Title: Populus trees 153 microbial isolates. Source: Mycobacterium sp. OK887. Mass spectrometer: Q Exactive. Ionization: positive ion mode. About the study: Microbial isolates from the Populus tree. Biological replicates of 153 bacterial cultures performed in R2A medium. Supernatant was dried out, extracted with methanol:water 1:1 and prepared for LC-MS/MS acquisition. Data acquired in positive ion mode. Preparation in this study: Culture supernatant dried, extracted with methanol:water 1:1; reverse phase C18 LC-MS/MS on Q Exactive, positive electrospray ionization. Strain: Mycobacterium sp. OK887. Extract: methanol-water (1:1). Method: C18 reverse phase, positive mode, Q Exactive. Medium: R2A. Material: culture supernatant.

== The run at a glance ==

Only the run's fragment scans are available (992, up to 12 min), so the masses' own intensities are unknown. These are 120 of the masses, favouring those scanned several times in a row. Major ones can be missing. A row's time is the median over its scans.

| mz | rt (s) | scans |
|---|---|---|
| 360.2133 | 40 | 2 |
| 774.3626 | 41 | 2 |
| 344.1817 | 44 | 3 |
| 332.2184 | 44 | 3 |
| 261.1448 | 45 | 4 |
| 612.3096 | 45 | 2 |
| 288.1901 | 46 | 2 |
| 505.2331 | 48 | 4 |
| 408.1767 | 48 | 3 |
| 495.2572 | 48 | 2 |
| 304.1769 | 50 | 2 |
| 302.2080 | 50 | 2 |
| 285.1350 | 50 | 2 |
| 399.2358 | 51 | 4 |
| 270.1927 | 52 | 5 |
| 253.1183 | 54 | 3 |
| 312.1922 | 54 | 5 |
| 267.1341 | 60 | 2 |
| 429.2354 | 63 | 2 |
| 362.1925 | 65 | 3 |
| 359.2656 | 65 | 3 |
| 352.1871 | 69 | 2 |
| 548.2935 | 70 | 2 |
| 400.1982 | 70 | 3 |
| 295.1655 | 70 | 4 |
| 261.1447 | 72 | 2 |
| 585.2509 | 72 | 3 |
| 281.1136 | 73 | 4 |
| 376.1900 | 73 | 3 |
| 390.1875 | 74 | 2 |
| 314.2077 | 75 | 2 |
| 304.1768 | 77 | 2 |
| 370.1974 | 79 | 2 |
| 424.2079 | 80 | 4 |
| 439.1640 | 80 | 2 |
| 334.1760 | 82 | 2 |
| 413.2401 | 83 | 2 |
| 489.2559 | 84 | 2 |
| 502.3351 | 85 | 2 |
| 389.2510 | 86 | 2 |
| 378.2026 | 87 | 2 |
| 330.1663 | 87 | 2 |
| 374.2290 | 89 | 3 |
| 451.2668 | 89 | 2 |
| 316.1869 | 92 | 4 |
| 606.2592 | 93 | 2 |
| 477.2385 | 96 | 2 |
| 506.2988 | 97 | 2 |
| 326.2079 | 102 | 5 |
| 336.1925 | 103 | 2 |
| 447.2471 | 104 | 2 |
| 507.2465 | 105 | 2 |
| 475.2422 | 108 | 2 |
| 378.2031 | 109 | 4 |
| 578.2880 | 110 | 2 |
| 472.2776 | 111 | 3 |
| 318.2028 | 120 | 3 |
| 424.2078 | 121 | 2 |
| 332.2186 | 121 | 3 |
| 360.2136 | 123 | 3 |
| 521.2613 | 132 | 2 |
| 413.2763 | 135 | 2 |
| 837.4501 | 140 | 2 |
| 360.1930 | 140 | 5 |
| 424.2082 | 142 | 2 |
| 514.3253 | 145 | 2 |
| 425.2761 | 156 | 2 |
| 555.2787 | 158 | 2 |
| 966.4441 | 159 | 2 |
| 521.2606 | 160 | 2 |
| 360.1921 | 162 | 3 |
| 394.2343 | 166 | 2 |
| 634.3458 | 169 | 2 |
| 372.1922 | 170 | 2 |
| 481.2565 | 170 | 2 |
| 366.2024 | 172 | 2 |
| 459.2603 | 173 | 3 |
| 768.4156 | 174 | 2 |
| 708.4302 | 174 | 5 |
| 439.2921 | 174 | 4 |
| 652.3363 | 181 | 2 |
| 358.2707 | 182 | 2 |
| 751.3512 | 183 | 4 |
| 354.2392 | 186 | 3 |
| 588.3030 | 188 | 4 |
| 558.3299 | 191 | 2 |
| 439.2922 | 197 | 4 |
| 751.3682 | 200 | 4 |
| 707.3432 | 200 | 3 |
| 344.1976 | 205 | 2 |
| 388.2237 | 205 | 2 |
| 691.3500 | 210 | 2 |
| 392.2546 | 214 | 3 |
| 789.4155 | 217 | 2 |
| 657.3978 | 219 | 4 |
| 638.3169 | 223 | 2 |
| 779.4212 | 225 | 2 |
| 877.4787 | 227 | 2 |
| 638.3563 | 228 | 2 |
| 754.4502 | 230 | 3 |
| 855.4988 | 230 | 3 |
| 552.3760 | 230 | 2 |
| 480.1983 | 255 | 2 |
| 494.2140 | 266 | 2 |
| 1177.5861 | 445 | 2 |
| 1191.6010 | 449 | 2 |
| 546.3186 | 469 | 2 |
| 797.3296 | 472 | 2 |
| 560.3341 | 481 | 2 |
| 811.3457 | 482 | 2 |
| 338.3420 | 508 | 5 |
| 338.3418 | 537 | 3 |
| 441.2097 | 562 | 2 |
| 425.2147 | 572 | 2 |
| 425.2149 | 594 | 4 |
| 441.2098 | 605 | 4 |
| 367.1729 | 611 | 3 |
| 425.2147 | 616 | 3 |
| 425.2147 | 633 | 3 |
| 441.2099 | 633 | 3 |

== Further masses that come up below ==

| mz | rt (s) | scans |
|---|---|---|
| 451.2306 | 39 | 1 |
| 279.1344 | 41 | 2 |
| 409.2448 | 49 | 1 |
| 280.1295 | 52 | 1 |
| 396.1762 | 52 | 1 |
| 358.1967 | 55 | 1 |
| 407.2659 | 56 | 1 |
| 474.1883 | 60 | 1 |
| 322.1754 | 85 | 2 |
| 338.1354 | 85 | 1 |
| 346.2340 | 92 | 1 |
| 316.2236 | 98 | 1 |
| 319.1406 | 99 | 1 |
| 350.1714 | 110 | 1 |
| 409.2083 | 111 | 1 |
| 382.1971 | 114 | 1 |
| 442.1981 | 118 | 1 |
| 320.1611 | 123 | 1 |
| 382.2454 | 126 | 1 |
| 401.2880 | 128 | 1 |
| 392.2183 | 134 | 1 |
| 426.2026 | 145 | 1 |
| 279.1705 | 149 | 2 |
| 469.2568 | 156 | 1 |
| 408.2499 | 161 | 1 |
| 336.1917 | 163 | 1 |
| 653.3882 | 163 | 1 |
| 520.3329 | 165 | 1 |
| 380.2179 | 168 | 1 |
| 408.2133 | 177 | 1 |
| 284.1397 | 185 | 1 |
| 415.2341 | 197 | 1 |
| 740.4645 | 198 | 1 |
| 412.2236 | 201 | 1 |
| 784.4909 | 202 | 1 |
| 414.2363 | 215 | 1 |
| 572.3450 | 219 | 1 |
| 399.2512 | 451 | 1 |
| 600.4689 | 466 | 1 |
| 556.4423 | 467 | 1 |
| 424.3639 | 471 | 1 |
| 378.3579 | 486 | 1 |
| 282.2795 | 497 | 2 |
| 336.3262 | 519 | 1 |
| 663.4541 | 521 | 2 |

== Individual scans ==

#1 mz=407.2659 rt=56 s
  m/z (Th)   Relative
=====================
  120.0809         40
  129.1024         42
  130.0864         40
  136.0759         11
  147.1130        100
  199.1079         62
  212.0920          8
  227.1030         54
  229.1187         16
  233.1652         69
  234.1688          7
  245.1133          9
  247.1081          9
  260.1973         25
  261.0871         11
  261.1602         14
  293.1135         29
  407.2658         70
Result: [M+H]+ of C21H34N4O4; a weak lead is FIK, CCC(C)C(NC(=O)C(N)Cc1ccccc1)C(=O)NC(CCCCN)C(=O)O or something close to it. Likely class: Polypeptides.
Assigned peaks: 407.2658 = precursor; 261.1602 = C15H21N2O2+; 260.1973 = C12H26N3O3+; 247.1081 = C13H15N2O3+; 233.1652 = C14H21N2O+; 229.1187 = C10H17N2O4+; 227.1030 = C10H15N2O4+; 212.0920 = C10H14NO4+; 199.1079 = C9H15N2O3+; 147.1130 = C6H15N2O2+; 136.0759 = C8H10NO+; 130.0864 = C6H12NO2+

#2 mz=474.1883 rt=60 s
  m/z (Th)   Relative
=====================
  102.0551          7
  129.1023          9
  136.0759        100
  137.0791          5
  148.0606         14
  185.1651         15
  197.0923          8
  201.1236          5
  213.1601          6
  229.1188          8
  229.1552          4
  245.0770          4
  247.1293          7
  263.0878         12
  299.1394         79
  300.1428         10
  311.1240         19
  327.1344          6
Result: [M+H]+ of C23H27N3O8; a weak lead is Tyr-Tyr-Glu, NC(Cc1ccc(O)cc1)C(=O)NC(Cc1ccc(O)cc1)C(=O)NC(CCC(=O)O)C(=O)O or something close to it. Likely class: Polypeptides.
Assigned peaks: 327.1344 = C18H19N2O4+; 311.1240 = C14H19N2O6+; 299.1394 = C17H19N2O3+; 263.0878 = C9H15N2O7+; 247.1293 = C10H19N2O5+; 245.0770 = C9H13N2O6+; 229.1188 = C10H17N2O4+; 213.1601 = C11H21N2O2+; 201.1236 = C9H17N2O3+; 197.0923 = C9H13N2O3+; 185.1651 = C10H21N2O+; 148.0606 = C5H10NO4+; 136.0759 = C8H10NO+; 102.0551 = C4H8NO2+

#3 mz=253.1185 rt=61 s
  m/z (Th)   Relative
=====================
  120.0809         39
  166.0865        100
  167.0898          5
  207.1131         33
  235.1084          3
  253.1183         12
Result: Level 3: C12H16N2O4 | [M+H]+ | Ser-phe or isomer | C(N)(CO)C(=O)NC(Cc1ccccc1)C(=O)O. Belongs to Organic acids and derivatives / Carboxylic acids and derivatives.
Assigned peaks: 253.1183 = precursor; 235.1084 = C12H15N2O3+; 207.1131 = C11H15N2O2+; 166.0865 = C9H12NO2+

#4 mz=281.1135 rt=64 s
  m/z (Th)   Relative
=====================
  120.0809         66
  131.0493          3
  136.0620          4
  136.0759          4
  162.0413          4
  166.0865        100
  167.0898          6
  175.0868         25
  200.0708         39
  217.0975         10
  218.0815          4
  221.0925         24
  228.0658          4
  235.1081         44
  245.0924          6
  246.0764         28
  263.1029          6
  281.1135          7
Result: Neutral formula C13H16N2O5 ([M+H]+); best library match Asp-Phe, SMILES C(=O)(O)C(Cc1ccccc1)NC(=O)C(N)CC(=O)O. Compound class: Carboxylic acids and derivatives.
Assigned peaks: 281.1135 = precursor; 263.1029 = C13H15N2O4+; 246.0764 = C13H12NO4+; 245.0924 = C13H13N2O3+; 235.1081 = C12H15N2O3+; 228.0658 = C13H10NO3+; 221.0925 = C11H13N2O3+ from *C(N)C(=O)NC(Cc1ccccc1)C(=O)O; 218.0815 = C12H12NO3+; 217.0975 = C12H13N2O2+; 200.0708 = C12H10NO2+; 175.0868 = C10H11N2O+; 166.0865 = C9H12NO2+ from *NC(Cc1ccccc1)C(=O)O; 131.0493 = C9H7O+

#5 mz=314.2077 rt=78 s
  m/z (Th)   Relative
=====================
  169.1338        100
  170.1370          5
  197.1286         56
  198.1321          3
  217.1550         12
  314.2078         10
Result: Likely Pro-Val-Val, CC(C)C(NC(=O)C(NC(=O)C1CCCN1)C(C)C)C(=O)O or a close isomer (C15H27N3O4, [M+H]+). Likely class: Polypeptides.
Assigned peaks: 314.2078 = precursor; 217.1550 = C10H21N2O3+; 197.1286 = C10H17N2O2+; 169.1338 = C9H17N2O+

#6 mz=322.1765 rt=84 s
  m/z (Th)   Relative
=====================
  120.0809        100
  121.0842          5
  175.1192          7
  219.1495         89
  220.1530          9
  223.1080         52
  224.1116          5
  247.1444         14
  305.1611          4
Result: Likely Val-Phe-Gly, CC(C)C(N)C(=O)NC(Cc1ccccc1)C(=O)NCC(=O)O or a close isomer (C16H23N3O4, [M+H]+). Likely class: Polypeptides.
Assigned peaks: 247.1444 = C14H19N2O2+; 223.1080 = C11H15N2O3+; 219.1495 = C13H19N2O+

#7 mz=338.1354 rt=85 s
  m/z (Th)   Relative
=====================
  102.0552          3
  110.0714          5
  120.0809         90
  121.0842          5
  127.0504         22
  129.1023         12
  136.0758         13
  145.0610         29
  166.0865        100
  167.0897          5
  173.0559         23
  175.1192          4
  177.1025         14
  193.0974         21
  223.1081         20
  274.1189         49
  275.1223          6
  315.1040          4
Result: [M+H]+ of C15H19N3O6; a weak lead is Asp-Gly-Phe, NC(CC(=O)O)C(=O)NCC(=O)NC(Cc1ccccc1)C(=O)O or something close to it.
Assigned peaks: 274.1189 = C14H16N3O3+; 223.1081 = C11H15N2O3+; 193.0974 = C10H13N2O2+; 177.1025 = C10H13N2O+; 173.0559 = C6H9N2O4+; 166.0865 = C9H12NO2+; 145.0610 = C5H9N2O3+; 136.0758 = C8H10NO+; 127.0504 = C5H7N2O2+; 110.0714 = C5H8N3+

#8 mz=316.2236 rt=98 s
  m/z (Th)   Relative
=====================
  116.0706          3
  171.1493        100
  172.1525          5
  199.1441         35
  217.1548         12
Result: Likely CC(C)C(N)C(=O)NC(C(=O)NC(C(=O)O)C(C)C)C(C)C or a close isomer (C15H29N3O4, [M+H]+).
Assigned peaks: 217.1548 = C10H21N2O3+; 199.1441 = C10H19N2O2+; 171.1493 = C9H19N2O+

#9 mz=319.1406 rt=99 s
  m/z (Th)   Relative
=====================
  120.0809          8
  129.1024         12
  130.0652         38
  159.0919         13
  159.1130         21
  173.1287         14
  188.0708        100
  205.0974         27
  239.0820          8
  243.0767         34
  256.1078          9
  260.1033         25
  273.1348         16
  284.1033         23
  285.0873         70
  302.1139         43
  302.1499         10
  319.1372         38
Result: [M+H]+ of C15H18N4O4; a weak lead is Asn-Trp, NC(=O)CC(N)C(=O)NC(Cc1c[nH]c2ccccc12)C(=O)O or something close to it. Likely class: Carboxylic acids and derivatives.
Assigned peaks: 319.1372 = precursor; 302.1139 = C15H16N3O4+; 284.1033 = C15H14N3O3+; 273.1348 = C14H17N4O2+; 260.1033 = C13H14N3O3+; 256.1078 = C14H14N3O2+; 243.0767 = C13H11N2O3+; 239.0820 = C14H11N2O2+; 205.0974 = C11H13N2O2+; 188.0708 = C11H10NO2+; 159.1130 = C7H15N2O2+; 159.0919 = C10H11N2+; 130.0652 = C9H8N+

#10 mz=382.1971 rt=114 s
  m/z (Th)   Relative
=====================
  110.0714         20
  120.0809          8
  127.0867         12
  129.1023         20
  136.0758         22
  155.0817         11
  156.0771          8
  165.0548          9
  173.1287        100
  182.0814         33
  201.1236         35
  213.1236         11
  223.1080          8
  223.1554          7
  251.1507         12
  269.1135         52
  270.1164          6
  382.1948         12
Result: [M+H]+ of C18H27N3O6; a weak lead is Ile-Ser-Tyr, CCC(C)C(N)C(=O)NC(CO)C(=O)NC(Cc1ccc(O)cc1)C(=O)O or something close to it. Likely class: Polypeptides.
Assigned peaks: 382.1948 = precursor; 269.1135 = C12H17N2O5+; 223.1080 = C11H15N2O3+; 213.1236 = C10H17N2O3+; 201.1236 = C9H17N2O3+; 182.0814 = C9H12NO3+; 173.1287 = C8H17N2O2+; 165.0548 = C9H9O3+; 156.0771 = C6H10N3O2+; 155.0817 = C7H11N2O2+; 136.0758 = C8H10NO+; 127.0867 = C6H11N2O+; 110.0714 = C5H8N3+

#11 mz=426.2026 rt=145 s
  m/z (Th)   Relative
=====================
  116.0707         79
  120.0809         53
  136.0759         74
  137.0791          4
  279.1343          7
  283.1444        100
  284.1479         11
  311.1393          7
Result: Likely Phe-Tyr-Pro, NC(Cc1ccccc1)C(=O)NC(Cc1ccc(O)cc1)C(=O)N1CCCC1C(=O)O or a close isomer (C23H27N3O5, [M+H]+). Likely class: Carboxylic acids and derivatives.
Assigned peaks: 311.1393 = C18H19N2O3+; 283.1444 = C17H19N2O2+; 279.1343 = C14H19N2O4+; 136.0759 = C8H10NO+; 116.0707 = C5H10NO2+

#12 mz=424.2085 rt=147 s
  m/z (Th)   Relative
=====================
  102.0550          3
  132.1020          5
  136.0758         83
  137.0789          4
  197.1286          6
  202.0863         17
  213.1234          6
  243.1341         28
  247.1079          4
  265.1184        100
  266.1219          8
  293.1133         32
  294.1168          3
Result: [M+H]+ of C20H29N3O7; a weak lead is Tyr-Leu-Glu, CC(C)CC(NC(=O)C(N)Cc1ccc(O)cc1)C(=O)NC(CCC(=O)O)C(=O)O or something close to it.
Assigned peaks: 293.1133 = C14H17N2O5+; 265.1184 = C13H17N2O4+; 243.1341 = C11H19N2O4+; 213.1234 = C10H17N2O3+; 202.0863 = C12H12NO2+; 197.1286 = C10H17N2O2+; 136.0758 = C8H10NO+; 132.1020 = C6H14NO2+

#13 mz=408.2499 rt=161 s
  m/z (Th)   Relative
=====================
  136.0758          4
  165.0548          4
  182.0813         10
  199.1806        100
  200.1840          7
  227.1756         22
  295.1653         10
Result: [M+H]+ of C21H33N3O5; a weak lead is Ile-Leu-Tyr, CCC(C)C(N)C(=O)NC(CC(C)C)C(=O)NC(Cc1ccc(O)cc1)C(=O)O or something close to it.
Assigned peaks: 295.1653 = C15H23N2O4+; 227.1756 = C12H23N2O2+; 199.1806 = C11H23N2O+; 182.0813 = C9H12NO3+; 136.0758 = C8H10NO+

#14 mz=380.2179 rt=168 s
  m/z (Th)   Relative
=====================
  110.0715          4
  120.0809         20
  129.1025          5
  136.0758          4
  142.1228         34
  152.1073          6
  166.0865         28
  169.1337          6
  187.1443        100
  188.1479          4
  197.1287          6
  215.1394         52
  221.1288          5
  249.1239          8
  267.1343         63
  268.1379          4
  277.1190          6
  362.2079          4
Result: [M+H]+ of C19H29N3O5; a weak lead is Leu-Thr-Phe, CC(C)CC(N)C(=O)NC(C(=O)NC(Cc1ccccc1)C(=O)O)C(C)O or something close to it. Likely class: Polypeptides.
Assigned peaks: 362.2079 = C19H28N3O4+; 277.1190 = C14H17N2O4+; 267.1343 = C13H19N2O4+; 249.1239 = C13H17N2O3+; 221.1288 = C12H17N2O2+; 215.1394 = C10H19N2O3+; 197.1287 = C10H17N2O2+; 187.1443 = C9H19N2O2+; 169.1337 = C9H17N2O+; 166.0865 = C9H12NO2+; 152.1073 = C9H14NO+; 142.1228 = C8H16NO+

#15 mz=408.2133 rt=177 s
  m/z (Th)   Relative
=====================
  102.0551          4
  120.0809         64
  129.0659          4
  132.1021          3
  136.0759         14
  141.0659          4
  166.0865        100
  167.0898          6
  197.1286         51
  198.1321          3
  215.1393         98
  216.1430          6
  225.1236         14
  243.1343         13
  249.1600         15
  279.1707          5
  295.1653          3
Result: [M+H]+ of C20H29N3O6; a weak lead is Glu-Leu-Phe, CC(C)CC(NC(=O)C(N)CCC(=O)O)C(=O)NC(Cc1ccccc1)C(=O)O or something close to it. Likely class: Polypeptides.
Assigned peaks: 279.1707 = C15H23N2O3+; 249.1600 = C14H21N2O2+; 243.1343 = C11H19N2O4+; 225.1236 = C11H17N2O3+; 215.1393 = C10H19N2O3+; 197.1286 = C10H17N2O2+; 166.0865 = C9H12NO2+; 141.0659 = C6H9N2O2+; 136.0759 = C8H10NO+; 129.0659 = C5H9N2O2+
Ranked candidates for C20H29N3O6 [M+H]+: Glu-Leu-Phe, CC(C)CC(NC(=O)C(N)CCC(=O)O)C(=O)NC(Cc1ccccc1)C(=O)O: 27%; not listed: 73%

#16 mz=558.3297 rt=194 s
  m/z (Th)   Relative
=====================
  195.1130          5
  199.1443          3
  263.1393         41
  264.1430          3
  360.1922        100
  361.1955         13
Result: Likely CC(C)C(N)C(=O)NC(C(=O)N1CCCC1C(=O)N1CCCC1C(=O)NC(Cc1ccccc1)C(=O)O)C(C)C or a close isomer (C29H43N5O6, [M+H]+). Likely class: Polypeptides.
Assigned peaks: 360.1922 = C19H26N3O4+; 263.1393 = C14H19N2O3+; 195.1130 = C10H15N2O2+

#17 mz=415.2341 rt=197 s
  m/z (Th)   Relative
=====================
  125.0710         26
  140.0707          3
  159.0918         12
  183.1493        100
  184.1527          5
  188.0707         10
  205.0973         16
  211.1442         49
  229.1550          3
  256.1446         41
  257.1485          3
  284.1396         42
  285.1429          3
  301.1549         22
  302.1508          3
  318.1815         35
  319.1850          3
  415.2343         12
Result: [M+H]+ of C22H30N4O4; a weak lead is CC(C)CC(NC(=O)C1CCCN1)C(=O)NC(Cc1c[nH]c2ccccc12)C(=O)O or something close to it.
Assigned peaks: 415.2343 = precursor; 318.1815 = C17H24N3O3+; 301.1549 = C17H21N2O3+; 284.1396 = C16H18N3O2+; 256.1446 = C15H18N3O+; 211.1442 = C11H19N2O2+; 205.0973 = C11H13N2O2+; 188.0707 = C11H10NO2+; 183.1493 = C10H19N2O+; 159.0918 = C10H11N2+; 125.0710 = C6H9N2O+

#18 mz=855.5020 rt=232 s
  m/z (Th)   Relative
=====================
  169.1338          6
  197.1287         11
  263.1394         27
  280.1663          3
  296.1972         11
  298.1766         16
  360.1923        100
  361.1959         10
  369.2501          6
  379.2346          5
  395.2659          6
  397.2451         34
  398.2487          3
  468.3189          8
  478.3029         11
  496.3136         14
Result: [M+H]+ of C43H66N8O10; a weak lead is CC(C)C(NC(=O)C(NC(=O)C1CCCN1C(=O)C(N)C(C)O)C(C)C)C(=O)NC(C(=O)N1CCCC1C(=O)N1CCCC1C(=O)NC(Cc1ccccc1)C(=O)O)C(C)C or something close to it. Likely class: Polypeptides.
Assigned peaks: 296.1972 = C15H26N3O3+; 263.1394 = C14H19N2O3+; 197.1287 = C10H17N2O2+; 169.1338 = C9H17N2O+

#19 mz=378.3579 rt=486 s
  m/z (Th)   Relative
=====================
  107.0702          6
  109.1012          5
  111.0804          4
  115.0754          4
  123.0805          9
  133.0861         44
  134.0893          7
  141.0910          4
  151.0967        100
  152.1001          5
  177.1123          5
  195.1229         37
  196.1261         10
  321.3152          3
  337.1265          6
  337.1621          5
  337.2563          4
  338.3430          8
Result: [M+NH4]+ of C21H44O4; a weak lead is 2-[2-(2-pentadecoxyethoxy)ethoxy]ethanol, CCCCCCCCCCCCCCCOCCOCCOCCO or something close to it.
Assigned peaks: 151.0967 = C6H15O4+; 141.0910 = C8H13O2+; 123.0805 = C8H11O+; 115.0754 = C6H11O2+; 111.0804 = C7H11O+; 109.1012 = C8H13+; 107.0702 = C4H11O3+

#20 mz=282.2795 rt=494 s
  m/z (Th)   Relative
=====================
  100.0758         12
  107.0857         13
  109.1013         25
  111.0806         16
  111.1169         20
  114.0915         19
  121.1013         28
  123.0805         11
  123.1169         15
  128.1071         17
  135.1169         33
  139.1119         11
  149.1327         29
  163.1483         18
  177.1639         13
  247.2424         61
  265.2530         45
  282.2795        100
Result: Tentatively the lipid FA 18:1 amide (C18H35NO, [M+H]+).
Assigned peaks: 282.2795 = precursor; 265.2530 = C18H33O+; 247.2424 = C18H31+; 149.1327 = C11H17+; 139.1119 = C9H15O+; 135.1169 = C10H15+; 128.1071 = C7H14NO+; 123.1169 = C9H15+; 123.0805 = C8H11O+; 121.1013 = C9H13+; 114.0915 = C6H12NO+; 111.1169 = C8H15+; 111.0806 = C7H11O+; 109.1013 = C8H13+; 107.0857 = C8H11+; 100.0758 = C5H10NO+

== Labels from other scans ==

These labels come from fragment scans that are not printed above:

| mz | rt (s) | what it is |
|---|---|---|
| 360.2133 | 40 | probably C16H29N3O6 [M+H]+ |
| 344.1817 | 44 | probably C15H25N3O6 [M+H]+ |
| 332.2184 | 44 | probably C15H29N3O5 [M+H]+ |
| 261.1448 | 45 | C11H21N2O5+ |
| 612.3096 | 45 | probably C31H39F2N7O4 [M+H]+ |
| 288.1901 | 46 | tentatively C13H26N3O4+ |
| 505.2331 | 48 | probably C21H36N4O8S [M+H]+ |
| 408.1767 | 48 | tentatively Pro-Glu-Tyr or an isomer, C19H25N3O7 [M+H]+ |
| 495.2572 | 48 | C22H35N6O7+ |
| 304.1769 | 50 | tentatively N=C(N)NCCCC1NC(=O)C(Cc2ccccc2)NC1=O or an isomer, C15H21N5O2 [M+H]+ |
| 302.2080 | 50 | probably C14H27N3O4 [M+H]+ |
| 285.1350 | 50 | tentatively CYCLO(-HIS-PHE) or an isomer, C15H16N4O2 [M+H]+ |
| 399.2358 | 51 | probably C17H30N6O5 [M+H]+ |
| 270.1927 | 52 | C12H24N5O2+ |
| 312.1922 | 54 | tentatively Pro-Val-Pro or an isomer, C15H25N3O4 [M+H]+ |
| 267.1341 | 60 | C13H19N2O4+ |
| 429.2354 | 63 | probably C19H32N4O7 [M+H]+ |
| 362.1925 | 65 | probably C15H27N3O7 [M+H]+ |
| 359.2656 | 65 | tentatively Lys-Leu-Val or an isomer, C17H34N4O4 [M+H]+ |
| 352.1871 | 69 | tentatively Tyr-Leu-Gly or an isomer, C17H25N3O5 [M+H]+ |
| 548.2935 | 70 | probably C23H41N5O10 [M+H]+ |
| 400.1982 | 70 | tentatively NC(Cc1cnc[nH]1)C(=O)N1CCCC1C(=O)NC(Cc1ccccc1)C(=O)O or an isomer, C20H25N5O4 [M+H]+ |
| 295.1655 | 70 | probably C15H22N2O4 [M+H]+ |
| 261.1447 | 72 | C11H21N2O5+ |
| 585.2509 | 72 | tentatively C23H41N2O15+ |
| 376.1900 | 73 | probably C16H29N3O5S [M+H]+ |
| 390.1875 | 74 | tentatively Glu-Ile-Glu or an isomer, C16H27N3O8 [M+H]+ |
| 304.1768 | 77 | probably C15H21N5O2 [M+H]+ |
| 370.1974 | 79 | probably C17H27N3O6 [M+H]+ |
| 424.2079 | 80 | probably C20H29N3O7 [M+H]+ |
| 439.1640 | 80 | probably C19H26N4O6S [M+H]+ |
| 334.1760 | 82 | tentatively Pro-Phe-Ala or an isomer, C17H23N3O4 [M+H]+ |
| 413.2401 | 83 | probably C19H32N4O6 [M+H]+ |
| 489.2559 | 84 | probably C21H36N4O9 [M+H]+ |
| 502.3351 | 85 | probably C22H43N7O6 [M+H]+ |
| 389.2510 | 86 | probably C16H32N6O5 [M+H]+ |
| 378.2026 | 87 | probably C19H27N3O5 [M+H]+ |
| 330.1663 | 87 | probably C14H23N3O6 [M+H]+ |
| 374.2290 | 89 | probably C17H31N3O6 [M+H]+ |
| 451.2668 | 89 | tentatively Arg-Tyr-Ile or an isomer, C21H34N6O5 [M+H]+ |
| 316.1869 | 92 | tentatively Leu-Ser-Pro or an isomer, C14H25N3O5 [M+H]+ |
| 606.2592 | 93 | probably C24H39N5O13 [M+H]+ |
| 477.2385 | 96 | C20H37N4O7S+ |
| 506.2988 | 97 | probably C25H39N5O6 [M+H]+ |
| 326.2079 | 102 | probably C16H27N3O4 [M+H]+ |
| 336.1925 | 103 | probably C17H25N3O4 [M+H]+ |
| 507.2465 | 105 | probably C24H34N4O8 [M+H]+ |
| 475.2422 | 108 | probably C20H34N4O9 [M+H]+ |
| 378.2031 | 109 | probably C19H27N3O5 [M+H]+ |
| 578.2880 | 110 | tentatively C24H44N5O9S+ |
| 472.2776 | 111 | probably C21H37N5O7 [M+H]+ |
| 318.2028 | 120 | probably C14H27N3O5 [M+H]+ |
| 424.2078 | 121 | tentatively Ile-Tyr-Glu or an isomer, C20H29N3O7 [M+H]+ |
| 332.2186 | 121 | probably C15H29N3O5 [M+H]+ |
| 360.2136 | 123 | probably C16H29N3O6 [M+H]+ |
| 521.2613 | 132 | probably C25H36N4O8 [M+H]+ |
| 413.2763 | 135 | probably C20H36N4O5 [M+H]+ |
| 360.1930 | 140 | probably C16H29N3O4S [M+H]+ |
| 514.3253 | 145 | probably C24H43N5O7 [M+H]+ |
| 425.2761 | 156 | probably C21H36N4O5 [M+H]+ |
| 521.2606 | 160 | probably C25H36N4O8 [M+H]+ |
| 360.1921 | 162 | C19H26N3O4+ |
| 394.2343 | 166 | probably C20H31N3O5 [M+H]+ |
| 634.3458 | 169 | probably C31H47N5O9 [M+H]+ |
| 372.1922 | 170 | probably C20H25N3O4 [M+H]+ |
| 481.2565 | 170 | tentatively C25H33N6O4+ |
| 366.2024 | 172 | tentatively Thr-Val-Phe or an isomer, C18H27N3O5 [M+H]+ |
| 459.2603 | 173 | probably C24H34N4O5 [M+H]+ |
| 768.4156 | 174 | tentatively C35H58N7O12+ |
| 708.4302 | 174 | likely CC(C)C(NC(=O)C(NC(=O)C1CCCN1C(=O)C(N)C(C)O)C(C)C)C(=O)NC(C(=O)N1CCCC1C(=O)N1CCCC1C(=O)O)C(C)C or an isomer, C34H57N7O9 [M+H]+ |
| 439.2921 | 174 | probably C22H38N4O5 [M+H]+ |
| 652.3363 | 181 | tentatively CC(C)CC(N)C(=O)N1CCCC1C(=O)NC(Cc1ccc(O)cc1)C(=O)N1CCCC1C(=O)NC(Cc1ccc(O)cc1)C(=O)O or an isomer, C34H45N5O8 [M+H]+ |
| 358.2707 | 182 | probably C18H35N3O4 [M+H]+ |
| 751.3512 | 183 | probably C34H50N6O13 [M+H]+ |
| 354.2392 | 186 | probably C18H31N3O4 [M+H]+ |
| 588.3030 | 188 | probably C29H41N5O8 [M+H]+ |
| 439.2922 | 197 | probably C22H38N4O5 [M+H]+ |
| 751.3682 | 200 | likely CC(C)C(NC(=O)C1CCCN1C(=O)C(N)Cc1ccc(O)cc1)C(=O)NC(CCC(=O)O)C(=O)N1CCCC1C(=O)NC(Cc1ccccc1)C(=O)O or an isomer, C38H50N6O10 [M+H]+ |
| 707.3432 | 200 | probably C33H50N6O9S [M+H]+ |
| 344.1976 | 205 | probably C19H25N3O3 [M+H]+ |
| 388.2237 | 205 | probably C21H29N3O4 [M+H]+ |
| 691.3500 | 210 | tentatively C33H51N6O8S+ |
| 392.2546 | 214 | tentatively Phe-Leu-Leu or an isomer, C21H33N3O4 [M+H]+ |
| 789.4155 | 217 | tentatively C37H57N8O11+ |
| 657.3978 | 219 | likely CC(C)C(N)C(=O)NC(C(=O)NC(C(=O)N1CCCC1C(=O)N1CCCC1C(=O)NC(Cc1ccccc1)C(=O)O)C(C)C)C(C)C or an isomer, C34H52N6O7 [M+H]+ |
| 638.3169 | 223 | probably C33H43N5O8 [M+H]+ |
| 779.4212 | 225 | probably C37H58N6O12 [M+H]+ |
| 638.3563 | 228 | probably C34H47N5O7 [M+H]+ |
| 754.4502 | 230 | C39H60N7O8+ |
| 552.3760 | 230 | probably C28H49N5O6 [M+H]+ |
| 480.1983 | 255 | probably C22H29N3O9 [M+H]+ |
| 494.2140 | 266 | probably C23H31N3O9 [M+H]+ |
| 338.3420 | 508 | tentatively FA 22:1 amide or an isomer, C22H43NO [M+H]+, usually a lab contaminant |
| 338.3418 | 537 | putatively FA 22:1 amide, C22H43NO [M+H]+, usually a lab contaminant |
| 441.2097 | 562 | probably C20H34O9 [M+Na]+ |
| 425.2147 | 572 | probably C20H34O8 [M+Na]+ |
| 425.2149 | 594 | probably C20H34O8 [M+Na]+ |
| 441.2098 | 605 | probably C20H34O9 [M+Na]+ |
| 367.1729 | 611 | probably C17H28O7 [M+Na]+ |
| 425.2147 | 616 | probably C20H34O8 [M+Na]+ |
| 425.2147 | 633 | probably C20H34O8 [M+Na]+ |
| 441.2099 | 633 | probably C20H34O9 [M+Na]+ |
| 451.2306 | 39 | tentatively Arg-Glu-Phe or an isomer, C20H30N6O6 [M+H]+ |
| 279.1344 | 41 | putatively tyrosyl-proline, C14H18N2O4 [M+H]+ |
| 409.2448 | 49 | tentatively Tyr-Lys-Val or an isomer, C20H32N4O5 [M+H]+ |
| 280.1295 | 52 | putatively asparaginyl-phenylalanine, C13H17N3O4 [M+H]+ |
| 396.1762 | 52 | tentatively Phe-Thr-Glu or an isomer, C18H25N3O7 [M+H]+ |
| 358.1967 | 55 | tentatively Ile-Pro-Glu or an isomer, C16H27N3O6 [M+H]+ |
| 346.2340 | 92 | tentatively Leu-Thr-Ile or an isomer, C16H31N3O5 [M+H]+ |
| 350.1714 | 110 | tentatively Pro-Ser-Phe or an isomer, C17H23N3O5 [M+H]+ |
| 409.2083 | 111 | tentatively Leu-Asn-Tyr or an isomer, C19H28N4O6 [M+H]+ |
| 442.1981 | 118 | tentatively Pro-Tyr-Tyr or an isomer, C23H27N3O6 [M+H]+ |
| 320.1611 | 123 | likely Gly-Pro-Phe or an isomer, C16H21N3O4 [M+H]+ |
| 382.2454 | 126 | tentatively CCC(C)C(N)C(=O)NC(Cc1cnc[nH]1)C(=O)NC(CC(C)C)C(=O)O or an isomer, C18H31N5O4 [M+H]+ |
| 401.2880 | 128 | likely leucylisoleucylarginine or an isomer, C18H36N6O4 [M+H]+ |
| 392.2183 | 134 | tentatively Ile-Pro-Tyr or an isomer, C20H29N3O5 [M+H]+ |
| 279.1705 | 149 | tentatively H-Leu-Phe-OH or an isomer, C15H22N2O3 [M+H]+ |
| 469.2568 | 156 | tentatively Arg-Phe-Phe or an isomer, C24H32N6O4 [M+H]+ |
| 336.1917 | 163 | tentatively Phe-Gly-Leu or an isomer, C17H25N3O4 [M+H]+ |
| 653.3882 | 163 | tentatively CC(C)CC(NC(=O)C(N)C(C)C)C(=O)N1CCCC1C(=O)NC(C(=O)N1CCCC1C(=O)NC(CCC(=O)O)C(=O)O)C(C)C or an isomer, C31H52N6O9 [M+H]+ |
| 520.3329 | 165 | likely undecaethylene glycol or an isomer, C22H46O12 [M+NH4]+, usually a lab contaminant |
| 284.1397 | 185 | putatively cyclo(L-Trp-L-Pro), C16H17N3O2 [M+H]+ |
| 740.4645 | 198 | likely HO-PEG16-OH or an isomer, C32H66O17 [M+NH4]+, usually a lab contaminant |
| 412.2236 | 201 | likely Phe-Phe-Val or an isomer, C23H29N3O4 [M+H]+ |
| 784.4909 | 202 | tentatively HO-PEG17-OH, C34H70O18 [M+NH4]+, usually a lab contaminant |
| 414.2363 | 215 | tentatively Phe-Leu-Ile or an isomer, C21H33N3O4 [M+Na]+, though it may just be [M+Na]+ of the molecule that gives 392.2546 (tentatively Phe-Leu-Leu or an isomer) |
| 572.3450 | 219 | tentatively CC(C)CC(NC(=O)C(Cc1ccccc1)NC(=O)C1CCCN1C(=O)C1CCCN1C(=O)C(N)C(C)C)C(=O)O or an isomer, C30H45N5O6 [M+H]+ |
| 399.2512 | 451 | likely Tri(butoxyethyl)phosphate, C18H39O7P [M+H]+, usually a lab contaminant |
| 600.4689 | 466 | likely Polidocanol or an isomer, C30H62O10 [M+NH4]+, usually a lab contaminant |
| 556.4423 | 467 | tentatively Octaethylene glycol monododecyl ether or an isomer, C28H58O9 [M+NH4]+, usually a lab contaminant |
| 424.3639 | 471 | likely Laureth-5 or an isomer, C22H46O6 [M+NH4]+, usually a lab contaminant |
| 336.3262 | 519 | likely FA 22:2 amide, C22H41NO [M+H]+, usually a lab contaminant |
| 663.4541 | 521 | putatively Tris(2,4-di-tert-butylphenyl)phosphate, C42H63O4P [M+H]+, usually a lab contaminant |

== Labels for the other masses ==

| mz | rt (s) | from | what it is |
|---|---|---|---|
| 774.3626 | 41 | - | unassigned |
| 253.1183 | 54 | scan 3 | tentatively Ser-phe or an isomer, C12H16N2O4 [M+H]+ |
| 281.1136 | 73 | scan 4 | putatively Asp-Phe, C13H16N2O5 [M+H]+ |
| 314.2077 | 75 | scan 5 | likely Pro-Val-Val or an isomer, C15H27N3O4 [M+H]+ |
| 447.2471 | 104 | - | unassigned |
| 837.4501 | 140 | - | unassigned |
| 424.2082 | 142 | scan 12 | tentatively Tyr-Leu-Glu or an isomer, C20H29N3O7 [M+H]+ |
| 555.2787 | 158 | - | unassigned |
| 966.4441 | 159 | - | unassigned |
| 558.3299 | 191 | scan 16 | likely CC(C)C(N)C(=O)NC(C(=O)N1CCCC1C(=O)N1CCCC1C(=O)NC(Cc1ccccc1)C(=O)O)C(C)C or an isomer, C29H43N5O6 [M+H]+ |
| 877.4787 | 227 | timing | probably [M+Na]+ of the molecule that gives 855.4988 (C43H66N8O10) |
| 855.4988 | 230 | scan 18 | tentatively CC(C)C(NC(=O)C(NC(=O)C1CCCN1C(=O)C(N)C(C)O)C(C)C)C(=O)NC(C(=O)N1CCCC1C(=O)N1CCCC1C(=O)NC(Cc1ccccc1)C(=O)O)C(C)C or an isomer, C43H66N8O10 [M+H]+ |
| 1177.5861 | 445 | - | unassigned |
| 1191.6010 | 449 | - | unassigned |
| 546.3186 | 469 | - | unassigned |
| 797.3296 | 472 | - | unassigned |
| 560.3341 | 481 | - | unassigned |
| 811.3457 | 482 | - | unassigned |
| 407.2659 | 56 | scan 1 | tentatively FIK or an isomer, C21H34N4O4 [M+H]+ |
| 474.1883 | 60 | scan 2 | tentatively Tyr-Tyr-Glu or an isomer, C23H27N3O8 [M+H]+ |
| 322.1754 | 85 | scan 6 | likely Val-Phe-Gly or an isomer, C16H23N3O4 [M+H]+ |
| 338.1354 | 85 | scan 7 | tentatively Asp-Gly-Phe or an isomer, C15H19N3O6 [M+H]+ |
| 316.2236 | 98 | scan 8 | likely CC(C)C(N)C(=O)NC(C(=O)NC(C(=O)O)C(C)C)C(C)C or an isomer, C15H29N3O4 [M+H]+ |
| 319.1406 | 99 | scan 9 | tentatively Asn-Trp or an isomer, C15H18N4O4 [M+H]+ |
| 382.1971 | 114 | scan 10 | tentatively Ile-Ser-Tyr or an isomer, C18H27N3O6 [M+H]+ |
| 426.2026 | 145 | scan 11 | likely Phe-Tyr-Pro or an isomer, C23H27N3O5 [M+H]+ |
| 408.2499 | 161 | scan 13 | tentatively Ile-Leu-Tyr or an isomer, C21H33N3O5 [M+H]+ |
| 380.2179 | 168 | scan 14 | tentatively Leu-Thr-Phe or an isomer, C19H29N3O5 [M+H]+ |
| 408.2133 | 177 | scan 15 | tentatively Glu-Leu-Phe or an isomer, C20H29N3O6 [M+H]+ |
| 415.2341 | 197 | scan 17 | tentatively CC(C)CC(NC(=O)C1CCCN1)C(=O)NC(Cc1c[nH]c2ccccc12)C(=O)O or an isomer, C22H30N4O4 [M+H]+ |
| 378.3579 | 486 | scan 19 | tentatively 2-[2-(2-pentadecoxyethoxy)ethoxy]ethanol or an isomer, C21H44O4 [M+NH4]+, usually a lab contaminant |
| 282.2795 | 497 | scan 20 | tentatively FA 18:1 amide, C18H35NO [M+H]+, usually a lab contaminant |

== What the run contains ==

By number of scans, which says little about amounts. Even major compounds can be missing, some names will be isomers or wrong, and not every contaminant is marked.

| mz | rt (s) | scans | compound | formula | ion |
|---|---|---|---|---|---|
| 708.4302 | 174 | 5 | likely CC(C)C(NC(=O)C(NC(=O)C1CCCN1C(=O)C(N)C(C)O)C(C)C)C(=O)NC(C(=O)N1CCCC1C(=O)N1CCCC1C(=O)O)C(C)C or an isomer | C34H57N7O9 | [M+H]+ |
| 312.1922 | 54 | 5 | tentatively Pro-Val-Pro or an isomer | C15H25N3O4 | [M+H]+ |
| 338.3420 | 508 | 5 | tentatively FA 22:1 amide or an isomer, usually a lab contaminant | C22H43NO | [M+H]+ |
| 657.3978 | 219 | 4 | likely CC(C)C(N)C(=O)NC(C(=O)NC(C(=O)N1CCCC1C(=O)N1CCCC1C(=O)NC(Cc1ccccc1)C(=O)O)C(C)C)C(C)C or an isomer | C34H52N6O7 | [M+H]+ |
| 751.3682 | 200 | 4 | likely CC(C)C(NC(=O)C1CCCN1C(=O)C(N)Cc1ccc(O)cc1)C(=O)NC(CCC(=O)O)C(=O)N1CCCC1C(=O)NC(Cc1ccccc1)C(=O)O or an isomer | C38H50N6O10 | [M+H]+ |
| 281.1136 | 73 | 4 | putatively Asp-Phe | C13H16N2O5 | [M+H]+ |
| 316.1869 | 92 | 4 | tentatively Leu-Ser-Pro or an isomer | C14H25N3O5 | [M+H]+ |
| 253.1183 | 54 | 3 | tentatively Ser-phe or an isomer | C12H16N2O4 | [M+H]+ |
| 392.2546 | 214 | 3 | tentatively Phe-Leu-Leu or an isomer | C21H33N3O4 | [M+H]+ |
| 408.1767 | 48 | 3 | tentatively Pro-Glu-Tyr or an isomer | C19H25N3O7 | [M+H]+ |
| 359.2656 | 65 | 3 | tentatively Lys-Leu-Val or an isomer | C17H34N4O4 | [M+H]+ |
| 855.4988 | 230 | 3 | tentatively CC(C)C(NC(=O)C(NC(=O)C1CCCN1C(=O)C(N)C(C)O)C(C)C)C(=O)NC(C(=O)N1CCCC1C(=O)N1CCCC1C(=O)NC(Cc1ccccc1)C(=O)O)C(C)C or an isomer | C43H66N8O10 | [M+H]+ |
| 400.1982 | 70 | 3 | tentatively NC(Cc1cnc[nH]1)C(=O)N1CCCC1C(=O)NC(Cc1ccccc1)C(=O)O or an isomer | C20H25N5O4 | [M+H]+ |
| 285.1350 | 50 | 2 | tentatively CYCLO(-HIS-PHE) or an isomer | C15H16N4O2 | [M+H]+ |
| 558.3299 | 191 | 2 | likely CC(C)C(N)C(=O)NC(C(=O)N1CCCC1C(=O)N1CCCC1C(=O)NC(Cc1ccccc1)C(=O)O)C(C)C or an isomer | C29H43N5O6 | [M+H]+ |
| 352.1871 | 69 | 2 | tentatively Tyr-Leu-Gly or an isomer | C17H25N3O5 | [M+H]+ |
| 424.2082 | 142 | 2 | tentatively Tyr-Leu-Glu or an isomer | C20H29N3O7 | [M+H]+ |
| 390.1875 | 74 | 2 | tentatively Glu-Ile-Glu or an isomer | C16H27N3O8 | [M+H]+ |
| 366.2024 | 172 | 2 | tentatively Thr-Val-Phe or an isomer | C18H27N3O5 | [M+H]+ |
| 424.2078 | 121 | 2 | tentatively Ile-Tyr-Glu or an isomer | C20H29N3O7 | [M+H]+ |
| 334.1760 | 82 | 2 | tentatively Pro-Phe-Ala or an isomer | C17H23N3O4 | [M+H]+ |
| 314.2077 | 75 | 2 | likely Pro-Val-Val or an isomer | C15H27N3O4 | [M+H]+ |
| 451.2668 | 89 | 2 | tentatively Arg-Tyr-Ile or an isomer | C21H34N6O5 | [M+H]+ |
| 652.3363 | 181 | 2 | tentatively CC(C)CC(N)C(=O)N1CCCC1C(=O)NC(Cc1ccc(O)cc1)C(=O)N1CCCC1C(=O)NC(Cc1ccc(O)cc1)C(=O)O or an isomer | C34H45N5O8 | [M+H]+ |
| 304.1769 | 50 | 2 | tentatively N=C(N)NCCCC1NC(=O)C(Cc2ccccc2)NC1=O or an isomer | C15H21N5O2 | [M+H]+ |
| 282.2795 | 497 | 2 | tentatively FA 18:1 amide, usually a lab contaminant | C18H35NO | [M+H]+ |
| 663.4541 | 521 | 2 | putatively Tris(2,4-di-tert-butylphenyl)phosphate, usually a lab contaminant | C42H63O4P | [M+H]+ |
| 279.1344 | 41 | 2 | putatively tyrosyl-proline | C14H18N2O4 | [M+H]+ |
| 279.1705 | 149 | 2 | tentatively H-Leu-Phe-OH or an isomer | C15H22N2O3 | [M+H]+ |
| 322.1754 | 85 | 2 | likely Val-Phe-Gly or an isomer | C16H23N3O4 | [M+H]+ |
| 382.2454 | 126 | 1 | tentatively CCC(C)C(N)C(=O)NC(Cc1cnc[nH]1)C(=O)NC(CC(C)C)C(=O)O or an isomer | C18H31N5O4 | [M+H]+ |
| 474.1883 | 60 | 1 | tentatively Tyr-Tyr-Glu or an isomer | C23H27N3O8 | [M+H]+ |
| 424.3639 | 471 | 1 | likely Laureth-5 or an isomer, usually a lab contaminant | C22H46O6 | [M+NH4]+ |
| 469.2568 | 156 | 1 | tentatively Arg-Phe-Phe or an isomer | C24H32N6O4 | [M+H]+ |
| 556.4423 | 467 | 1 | tentatively Octaethylene glycol monododecyl ether or an isomer, usually a lab contaminant | C28H58O9 | [M+NH4]+ |
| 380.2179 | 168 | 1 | tentatively Leu-Thr-Phe or an isomer | C19H29N3O5 | [M+H]+ |
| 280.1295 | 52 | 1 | putatively asparaginyl-phenylalanine | C13H17N3O4 | [M+H]+ |
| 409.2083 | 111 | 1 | tentatively Leu-Asn-Tyr or an isomer | C19H28N4O6 | [M+H]+ |
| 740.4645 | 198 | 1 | likely HO-PEG16-OH or an isomer, usually a lab contaminant | C32H66O17 | [M+NH4]+ |
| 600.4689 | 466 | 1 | likely Polidocanol or an isomer, usually a lab contaminant | C30H62O10 | [M+NH4]+ |
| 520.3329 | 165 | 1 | likely undecaethylene glycol or an isomer, usually a lab contaminant | C22H46O12 | [M+NH4]+ |
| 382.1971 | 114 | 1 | tentatively Ile-Ser-Tyr or an isomer | C18H27N3O6 | [M+H]+ |
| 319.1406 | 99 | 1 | tentatively Asn-Trp or an isomer | C15H18N4O4 | [M+H]+ |
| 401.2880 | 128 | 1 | likely leucylisoleucylarginine or an isomer | C18H36N6O4 | [M+H]+ |
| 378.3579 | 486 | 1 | tentatively 2-[2-(2-pentadecoxyethoxy)ethoxy]ethanol or an isomer, usually a lab contaminant | C21H44O4 | [M+NH4]+ |
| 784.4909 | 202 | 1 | tentatively HO-PEG17-OH, usually a lab contaminant | C34H70O18 | [M+NH4]+ |
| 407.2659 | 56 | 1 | tentatively FIK or an isomer | C21H34N4O4 | [M+H]+ |
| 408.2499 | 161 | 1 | tentatively Ile-Leu-Tyr or an isomer | C21H33N3O5 | [M+H]+ |
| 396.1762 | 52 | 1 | tentatively Phe-Thr-Glu or an isomer | C18H25N3O7 | [M+H]+ |
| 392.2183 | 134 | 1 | tentatively Ile-Pro-Tyr or an isomer | C20H29N3O5 | [M+H]+ |
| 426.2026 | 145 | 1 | likely Phe-Tyr-Pro or an isomer | C23H27N3O5 | [M+H]+ |
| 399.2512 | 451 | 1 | likely Tri(butoxyethyl)phosphate, usually a lab contaminant | C18H39O7P | [M+H]+ |
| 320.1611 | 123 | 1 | likely Gly-Pro-Phe or an isomer | C16H21N3O4 | [M+H]+ |
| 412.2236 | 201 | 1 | likely Phe-Phe-Val or an isomer | C23H29N3O4 | [M+H]+ |
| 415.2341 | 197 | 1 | tentatively CC(C)CC(NC(=O)C1CCCN1)C(=O)NC(Cc1c[nH]c2ccccc12)C(=O)O or an isomer | C22H30N4O4 | [M+H]+ |
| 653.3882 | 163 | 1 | tentatively CC(C)CC(NC(=O)C(N)C(C)C)C(=O)N1CCCC1C(=O)NC(C(=O)N1CCCC1C(=O)NC(CCC(=O)O)C(=O)O)C(C)C or an isomer | C31H52N6O9 | [M+H]+ |
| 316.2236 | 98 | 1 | likely CC(C)C(N)C(=O)NC(C(=O)NC(C(=O)O)C(C)C)C(C)C or an isomer | C15H29N3O4 | [M+H]+ |
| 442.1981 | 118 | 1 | tentatively Pro-Tyr-Tyr or an isomer | C23H27N3O6 | [M+H]+ |
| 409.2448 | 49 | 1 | tentatively Tyr-Lys-Val or an isomer | C20H32N4O5 | [M+H]+ |
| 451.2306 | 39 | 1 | tentatively Arg-Glu-Phe or an isomer | C20H30N6O6 | [M+H]+ |
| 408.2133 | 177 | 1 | tentatively Glu-Leu-Phe or an isomer | C20H29N3O6 | [M+H]+ |
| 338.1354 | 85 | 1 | tentatively Asp-Gly-Phe or an isomer | C15H19N3O6 | [M+H]+ |
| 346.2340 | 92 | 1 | tentatively Leu-Thr-Ile or an isomer | C16H31N3O5 | [M+H]+ |
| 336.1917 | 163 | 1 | tentatively Phe-Gly-Leu or an isomer | C17H25N3O4 | [M+H]+ |
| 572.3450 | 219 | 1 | tentatively CC(C)CC(NC(=O)C(Cc1ccccc1)NC(=O)C1CCCN1C(=O)C1CCCN1C(=O)C(N)C(C)C)C(=O)O or an isomer | C30H45N5O6 | [M+H]+ |
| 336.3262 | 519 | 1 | likely FA 22:2 amide, usually a lab contaminant | C22H41NO | [M+H]+ |
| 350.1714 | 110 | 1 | tentatively Pro-Ser-Phe or an isomer | C17H23N3O5 | [M+H]+ |
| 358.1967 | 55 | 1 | tentatively Ile-Pro-Glu or an isomer | C16H27N3O6 | [M+H]+ |
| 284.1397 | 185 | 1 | putatively cyclo(L-Trp-L-Pro) | C16H17N3O2 | [M+H]+ |